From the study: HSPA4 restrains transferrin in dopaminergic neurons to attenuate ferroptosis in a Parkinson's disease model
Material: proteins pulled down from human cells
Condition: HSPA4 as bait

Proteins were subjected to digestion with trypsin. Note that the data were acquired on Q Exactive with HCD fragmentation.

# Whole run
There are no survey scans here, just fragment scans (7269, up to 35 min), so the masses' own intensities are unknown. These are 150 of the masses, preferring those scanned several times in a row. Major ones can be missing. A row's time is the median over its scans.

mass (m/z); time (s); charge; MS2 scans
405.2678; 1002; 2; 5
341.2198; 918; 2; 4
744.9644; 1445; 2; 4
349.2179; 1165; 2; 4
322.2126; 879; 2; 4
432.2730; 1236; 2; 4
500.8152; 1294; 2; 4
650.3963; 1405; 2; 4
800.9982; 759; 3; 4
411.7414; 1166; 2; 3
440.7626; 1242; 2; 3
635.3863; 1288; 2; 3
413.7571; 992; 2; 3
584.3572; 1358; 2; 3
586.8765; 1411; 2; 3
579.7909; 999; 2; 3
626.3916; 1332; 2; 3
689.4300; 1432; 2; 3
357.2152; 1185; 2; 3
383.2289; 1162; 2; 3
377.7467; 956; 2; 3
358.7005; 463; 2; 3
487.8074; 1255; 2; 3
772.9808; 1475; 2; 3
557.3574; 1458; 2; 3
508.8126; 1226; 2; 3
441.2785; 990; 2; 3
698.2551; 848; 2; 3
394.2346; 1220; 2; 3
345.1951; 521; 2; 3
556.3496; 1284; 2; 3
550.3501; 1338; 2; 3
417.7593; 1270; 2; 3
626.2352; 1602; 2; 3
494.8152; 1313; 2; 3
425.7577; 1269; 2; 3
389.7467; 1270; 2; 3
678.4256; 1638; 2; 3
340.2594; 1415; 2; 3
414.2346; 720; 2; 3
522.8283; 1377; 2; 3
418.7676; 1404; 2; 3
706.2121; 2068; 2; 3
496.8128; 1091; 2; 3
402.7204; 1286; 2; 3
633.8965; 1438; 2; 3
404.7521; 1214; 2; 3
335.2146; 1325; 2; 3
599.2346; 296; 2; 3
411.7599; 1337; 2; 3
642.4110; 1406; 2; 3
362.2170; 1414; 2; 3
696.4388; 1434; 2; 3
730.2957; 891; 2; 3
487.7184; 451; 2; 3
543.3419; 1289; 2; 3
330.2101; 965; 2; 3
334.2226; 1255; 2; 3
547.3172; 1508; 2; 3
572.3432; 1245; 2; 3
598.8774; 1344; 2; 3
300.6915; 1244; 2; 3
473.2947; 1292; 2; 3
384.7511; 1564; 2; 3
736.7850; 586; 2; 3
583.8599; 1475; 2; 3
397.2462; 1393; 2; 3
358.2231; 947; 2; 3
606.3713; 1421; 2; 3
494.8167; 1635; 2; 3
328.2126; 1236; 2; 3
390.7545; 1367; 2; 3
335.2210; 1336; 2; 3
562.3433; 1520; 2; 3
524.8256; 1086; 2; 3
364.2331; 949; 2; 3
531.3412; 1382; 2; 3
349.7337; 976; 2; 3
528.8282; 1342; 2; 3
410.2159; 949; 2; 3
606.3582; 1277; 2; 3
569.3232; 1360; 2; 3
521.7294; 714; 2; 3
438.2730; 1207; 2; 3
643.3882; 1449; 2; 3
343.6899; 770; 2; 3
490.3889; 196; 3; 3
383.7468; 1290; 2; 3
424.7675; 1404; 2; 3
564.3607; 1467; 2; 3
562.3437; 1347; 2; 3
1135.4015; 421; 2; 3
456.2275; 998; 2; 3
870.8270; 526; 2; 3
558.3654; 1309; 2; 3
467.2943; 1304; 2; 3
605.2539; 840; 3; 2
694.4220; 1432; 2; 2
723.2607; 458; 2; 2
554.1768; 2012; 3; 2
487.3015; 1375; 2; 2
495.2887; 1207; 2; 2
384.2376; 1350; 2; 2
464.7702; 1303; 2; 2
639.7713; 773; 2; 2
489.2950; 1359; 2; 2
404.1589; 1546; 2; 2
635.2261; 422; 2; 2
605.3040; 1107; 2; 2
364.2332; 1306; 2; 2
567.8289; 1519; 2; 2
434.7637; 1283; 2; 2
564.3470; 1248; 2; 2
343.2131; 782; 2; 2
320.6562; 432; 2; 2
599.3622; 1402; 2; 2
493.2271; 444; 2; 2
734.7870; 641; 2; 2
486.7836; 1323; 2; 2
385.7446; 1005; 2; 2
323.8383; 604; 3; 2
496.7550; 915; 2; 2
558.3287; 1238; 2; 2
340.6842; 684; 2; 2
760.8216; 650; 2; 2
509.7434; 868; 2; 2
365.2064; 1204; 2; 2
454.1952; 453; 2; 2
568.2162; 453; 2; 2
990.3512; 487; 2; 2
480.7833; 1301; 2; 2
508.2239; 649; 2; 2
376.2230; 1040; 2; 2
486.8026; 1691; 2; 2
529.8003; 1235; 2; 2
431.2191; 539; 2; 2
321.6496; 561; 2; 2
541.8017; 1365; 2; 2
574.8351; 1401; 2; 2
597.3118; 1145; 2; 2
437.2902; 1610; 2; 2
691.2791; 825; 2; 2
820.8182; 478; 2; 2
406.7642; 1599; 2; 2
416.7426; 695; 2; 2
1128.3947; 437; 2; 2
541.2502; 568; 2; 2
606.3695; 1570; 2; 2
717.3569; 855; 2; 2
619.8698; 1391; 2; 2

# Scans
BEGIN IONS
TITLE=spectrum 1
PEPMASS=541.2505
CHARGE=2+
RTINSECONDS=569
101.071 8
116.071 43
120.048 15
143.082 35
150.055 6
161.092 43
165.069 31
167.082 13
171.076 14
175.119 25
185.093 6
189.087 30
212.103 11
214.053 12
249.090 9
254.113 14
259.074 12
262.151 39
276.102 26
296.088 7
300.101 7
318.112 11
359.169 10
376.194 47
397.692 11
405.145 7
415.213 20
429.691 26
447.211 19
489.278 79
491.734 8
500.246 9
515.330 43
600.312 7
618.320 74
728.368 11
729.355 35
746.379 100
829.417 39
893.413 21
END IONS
Peak labels: immonium Q (101.07) | a2 (161.09) | b2-H2O (171.08) | y1 (175.12) | b2 (189.09) | int. TM(ox) (249.09) | y2 (262.15) | int. M(ox)Q (276.10) | b3-H2O (318.11) | y3-NH3 (359.17) | y3 (376.19) | int. M(ox)QE (405.15) | y7-CH4SO(2+) (415.21) | y7(2+) (447.21) | y4 (489.28) | y5-H2O (600.31) | y5 (618.32) | y6-H2O (728.37) | y6-NH3 (729.36) | y6 (746.38) | y7-CH4SO (829.42) | y7 (893.41)
Plausible peptides:
1. STM(ox)QELNSR (0.99)

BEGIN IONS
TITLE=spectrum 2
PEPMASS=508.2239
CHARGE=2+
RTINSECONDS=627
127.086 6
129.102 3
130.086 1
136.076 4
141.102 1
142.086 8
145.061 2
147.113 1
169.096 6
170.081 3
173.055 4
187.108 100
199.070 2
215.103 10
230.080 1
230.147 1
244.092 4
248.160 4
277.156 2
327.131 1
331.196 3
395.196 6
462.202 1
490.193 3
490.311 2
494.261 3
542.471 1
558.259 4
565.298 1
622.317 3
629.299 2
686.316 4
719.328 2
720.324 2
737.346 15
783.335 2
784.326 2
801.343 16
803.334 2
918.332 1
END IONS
Peak labels: y1-H2O (129.10) | y1-NH3 (130.09) | immonium Y (136.08) | int. DG-CO (145.06) | y1 (147.11) | int. DG (173.06) | a2 (187.11) | b2 (215.10) | y2-H2O (230.15) | int. DGA (244.09) | y2 (248.16) | y3-CH4SO (331.20) | y3 (395.20) | y4-CH4SO (494.26) | y4 (558.26) | y5-CH4SO (565.30) | y6-CH4SO (622.32) | y5 (629.30) | y6 (686.32) | y7-CH4SO (737.35) | y7-H2O (783.34) | y7 (801.34)
Plausible peptides:
1. DVDGAYM(ox)TK (0.99)

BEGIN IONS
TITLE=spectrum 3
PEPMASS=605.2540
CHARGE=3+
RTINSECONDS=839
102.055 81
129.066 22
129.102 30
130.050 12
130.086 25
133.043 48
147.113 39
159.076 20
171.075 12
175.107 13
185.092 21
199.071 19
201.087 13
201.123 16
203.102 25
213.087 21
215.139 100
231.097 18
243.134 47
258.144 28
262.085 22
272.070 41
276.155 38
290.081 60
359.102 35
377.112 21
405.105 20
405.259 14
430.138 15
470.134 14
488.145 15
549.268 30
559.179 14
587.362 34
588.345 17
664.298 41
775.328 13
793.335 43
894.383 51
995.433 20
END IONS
Peak labels: immonium E (102.06) | y1-H2O (129.10) | y1-NH3 (130.09) | immonium C(cam) (133.04) | y1 (147.11) | int. SA (159.08) | int. TT-CO (175.11) | int. TT-H2O (185.09) | int. AE (201.09) | int. TT (203.10) | int. ET-H2O (213.09) | a2 (215.14) | int. ET (231.10) | b2 (243.13) | y2-H2O (258.14) | int. EC(cam)-CO (262.09) | int. EC(cam)-H2O (272.07) | y2 (276.16) | int. EC(cam) (290.08) | int. C(cam)ES-H2O (359.10) | int. C(cam)ES (377.11) | int. EDC(cam) (405.11) | y4 (549.27) | y5 (664.30) | y6-H2O (775.33) | y6 (793.34) | y7 (894.38) | y8 (995.43)
Plausible peptides:
1. IEC(cam)ESAETTEDC(cam)IEK (0.99)

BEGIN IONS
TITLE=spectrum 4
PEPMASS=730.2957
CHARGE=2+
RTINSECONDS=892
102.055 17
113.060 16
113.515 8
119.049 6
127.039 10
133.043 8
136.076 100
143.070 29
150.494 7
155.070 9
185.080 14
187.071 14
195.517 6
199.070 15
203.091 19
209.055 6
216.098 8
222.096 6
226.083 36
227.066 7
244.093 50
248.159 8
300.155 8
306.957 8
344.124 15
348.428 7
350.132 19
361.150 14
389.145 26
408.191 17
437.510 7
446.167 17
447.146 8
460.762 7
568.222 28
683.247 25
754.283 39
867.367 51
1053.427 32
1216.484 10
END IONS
Peak labels: a1 (102.06) | immonium C(cam) (133.04) | immonium Y (136.08) | int. GE (187.07) | a2 (216.10) | b2-H2O (226.08) | b2-NH3 (227.07) | b2 (244.09) | y2 (248.16) | int. GEL (300.16) | int. YGE (350.13) | b3-H2O (389.15) | y3 (408.19) | b4-H2O (446.17) | b4-NH3 (447.15) | y4 (568.22) | y5 (683.25) | y6 (754.28) | y7 (867.37) | y9 (1053.43) | y10 (1216.48)
Plausible peptides:
1. ENYGELADC(cam)C(cam)TK (0.99)

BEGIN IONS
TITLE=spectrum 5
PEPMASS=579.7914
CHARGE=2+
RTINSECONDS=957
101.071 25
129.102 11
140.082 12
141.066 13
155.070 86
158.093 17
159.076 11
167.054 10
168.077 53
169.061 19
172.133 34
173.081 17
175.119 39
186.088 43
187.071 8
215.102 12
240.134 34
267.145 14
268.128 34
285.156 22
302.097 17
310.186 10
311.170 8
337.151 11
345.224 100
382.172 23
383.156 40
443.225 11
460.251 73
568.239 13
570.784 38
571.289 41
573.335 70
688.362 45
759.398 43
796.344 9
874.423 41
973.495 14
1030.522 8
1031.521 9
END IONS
Peak labels: a1 (101.07) | a2 (158.09) | int. DA-CO (159.08) | b2-H2O (168.08) | b2-NH3 (169.06) | y1 (175.12) | b2 (186.09) | int. DA (187.07) | int. VD (215.10) | b3-H2O (267.15) | b3-NH3 (268.13) | b3 (285.16) | int. DAD (302.10) | y3 (345.22) | b4-H2O (382.17) | b4-NH3 (383.16) | y4-NH3 (443.23) | y4 (460.25) | b6-H2O (568.24) | precursor-H2O(2+) (570.78) | precursor-H2O(2+) isotope (571.29) | y5 (573.34) | y6 (688.36) | y7 (759.40) | b8-H2O (796.34) | y8 (874.42) | y9 (973.50) | y10 (1030.52) | y10 isotope (1031.52)
Plausible peptides:
1. QGVDADIN(deam)GLR (0.99)

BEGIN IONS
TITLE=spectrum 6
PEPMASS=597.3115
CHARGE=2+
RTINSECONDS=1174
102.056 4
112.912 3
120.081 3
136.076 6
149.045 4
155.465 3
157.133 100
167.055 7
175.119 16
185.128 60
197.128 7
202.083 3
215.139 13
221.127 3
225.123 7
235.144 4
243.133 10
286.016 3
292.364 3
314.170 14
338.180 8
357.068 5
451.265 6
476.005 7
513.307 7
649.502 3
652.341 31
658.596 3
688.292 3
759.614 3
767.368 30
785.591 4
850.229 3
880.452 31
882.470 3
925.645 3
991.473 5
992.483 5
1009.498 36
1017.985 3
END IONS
Peak labels: immonium E (102.06) | immonium Y (136.08) | a2 (157.13) | y1 (175.12) | b2 (185.13) | int. SN (202.08) | int. LE-CO (215.14) | int. LE-H2O (225.12) | int. LE (243.13) | b3 (314.17) | y2 (338.18) | y3 (451.27) | y5 (652.34) | y6 (767.37) | y7 (880.45) | y8 (1009.50)
Plausible peptides:
1. ALELDSNLYR (0.99)

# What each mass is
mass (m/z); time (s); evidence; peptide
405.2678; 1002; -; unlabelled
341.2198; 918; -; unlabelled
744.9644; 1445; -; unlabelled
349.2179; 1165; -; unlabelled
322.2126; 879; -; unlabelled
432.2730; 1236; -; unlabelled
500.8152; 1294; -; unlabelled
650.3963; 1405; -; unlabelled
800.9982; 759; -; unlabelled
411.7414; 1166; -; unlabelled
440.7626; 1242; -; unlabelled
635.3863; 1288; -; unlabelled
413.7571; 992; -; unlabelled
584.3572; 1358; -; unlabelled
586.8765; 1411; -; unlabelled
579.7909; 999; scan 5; QGVDADIN(deam)GLR
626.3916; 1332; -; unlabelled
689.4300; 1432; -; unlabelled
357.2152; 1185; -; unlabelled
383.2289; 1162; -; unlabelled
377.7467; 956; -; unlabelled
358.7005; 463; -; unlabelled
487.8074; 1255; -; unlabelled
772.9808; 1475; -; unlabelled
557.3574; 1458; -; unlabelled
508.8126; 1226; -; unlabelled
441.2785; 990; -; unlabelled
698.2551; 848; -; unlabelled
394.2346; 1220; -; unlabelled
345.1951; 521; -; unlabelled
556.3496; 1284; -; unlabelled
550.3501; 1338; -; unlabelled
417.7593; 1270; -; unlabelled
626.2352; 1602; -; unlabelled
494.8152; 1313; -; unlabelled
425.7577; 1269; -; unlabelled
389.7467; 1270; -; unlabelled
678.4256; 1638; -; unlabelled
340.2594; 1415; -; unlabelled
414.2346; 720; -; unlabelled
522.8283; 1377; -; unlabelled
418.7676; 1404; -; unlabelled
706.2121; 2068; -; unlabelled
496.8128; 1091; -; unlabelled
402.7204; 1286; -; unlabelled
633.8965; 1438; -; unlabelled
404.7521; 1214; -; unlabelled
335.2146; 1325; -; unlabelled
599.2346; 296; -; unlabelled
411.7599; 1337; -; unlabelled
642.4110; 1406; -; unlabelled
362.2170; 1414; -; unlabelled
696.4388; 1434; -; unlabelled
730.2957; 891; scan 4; ENYGELADC(cam)C(cam)TK
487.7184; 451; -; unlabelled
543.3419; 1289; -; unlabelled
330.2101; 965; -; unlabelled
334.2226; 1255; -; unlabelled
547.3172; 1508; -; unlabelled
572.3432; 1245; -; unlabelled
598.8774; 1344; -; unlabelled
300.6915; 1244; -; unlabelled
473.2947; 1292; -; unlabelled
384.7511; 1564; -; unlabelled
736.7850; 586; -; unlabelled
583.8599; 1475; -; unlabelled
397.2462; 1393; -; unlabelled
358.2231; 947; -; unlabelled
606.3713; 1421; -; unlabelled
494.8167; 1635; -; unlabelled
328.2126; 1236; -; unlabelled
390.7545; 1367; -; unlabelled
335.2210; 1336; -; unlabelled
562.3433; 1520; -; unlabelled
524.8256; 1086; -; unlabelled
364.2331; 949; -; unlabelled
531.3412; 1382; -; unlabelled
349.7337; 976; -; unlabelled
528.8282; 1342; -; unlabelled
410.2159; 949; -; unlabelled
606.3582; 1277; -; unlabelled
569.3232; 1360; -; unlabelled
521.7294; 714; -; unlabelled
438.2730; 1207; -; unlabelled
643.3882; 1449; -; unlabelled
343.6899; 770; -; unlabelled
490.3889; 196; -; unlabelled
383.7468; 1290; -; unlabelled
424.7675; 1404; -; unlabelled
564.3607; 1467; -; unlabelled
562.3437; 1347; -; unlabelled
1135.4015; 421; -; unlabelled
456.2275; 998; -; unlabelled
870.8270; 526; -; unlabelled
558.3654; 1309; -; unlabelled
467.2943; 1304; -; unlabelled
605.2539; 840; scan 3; IEC(cam)ESAETTEDC(cam)IEK
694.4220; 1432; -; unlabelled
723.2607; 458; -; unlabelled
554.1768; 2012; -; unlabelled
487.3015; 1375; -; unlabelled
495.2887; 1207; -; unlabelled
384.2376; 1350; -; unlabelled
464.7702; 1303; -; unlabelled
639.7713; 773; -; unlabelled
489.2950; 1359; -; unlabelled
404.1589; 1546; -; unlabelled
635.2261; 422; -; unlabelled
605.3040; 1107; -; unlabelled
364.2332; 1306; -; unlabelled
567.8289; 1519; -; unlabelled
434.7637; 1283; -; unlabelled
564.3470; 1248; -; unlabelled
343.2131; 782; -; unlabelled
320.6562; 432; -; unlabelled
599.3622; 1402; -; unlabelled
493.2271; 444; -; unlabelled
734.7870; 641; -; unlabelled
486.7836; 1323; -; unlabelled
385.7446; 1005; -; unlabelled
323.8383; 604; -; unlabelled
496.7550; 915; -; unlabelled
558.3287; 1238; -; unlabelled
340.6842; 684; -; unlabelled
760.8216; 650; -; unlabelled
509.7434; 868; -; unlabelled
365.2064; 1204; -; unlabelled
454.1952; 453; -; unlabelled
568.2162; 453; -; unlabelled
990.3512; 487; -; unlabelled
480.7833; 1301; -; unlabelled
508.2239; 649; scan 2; DVDGAYM(ox)TK
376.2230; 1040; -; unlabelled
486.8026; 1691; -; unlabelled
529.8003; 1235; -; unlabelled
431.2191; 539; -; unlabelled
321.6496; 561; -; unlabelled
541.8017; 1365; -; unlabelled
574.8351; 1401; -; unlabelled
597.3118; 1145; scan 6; ALELDSNLYR
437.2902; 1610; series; likely an ethoxylated polymer, one of a series with steps of C2H4O
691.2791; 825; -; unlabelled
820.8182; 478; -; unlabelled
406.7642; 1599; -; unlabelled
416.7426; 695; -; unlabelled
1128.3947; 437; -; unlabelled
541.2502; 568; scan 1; STM(ox)QELNSR
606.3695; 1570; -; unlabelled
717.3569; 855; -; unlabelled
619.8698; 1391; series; likely an ethoxylated polymer, one of a series with steps of C2H4O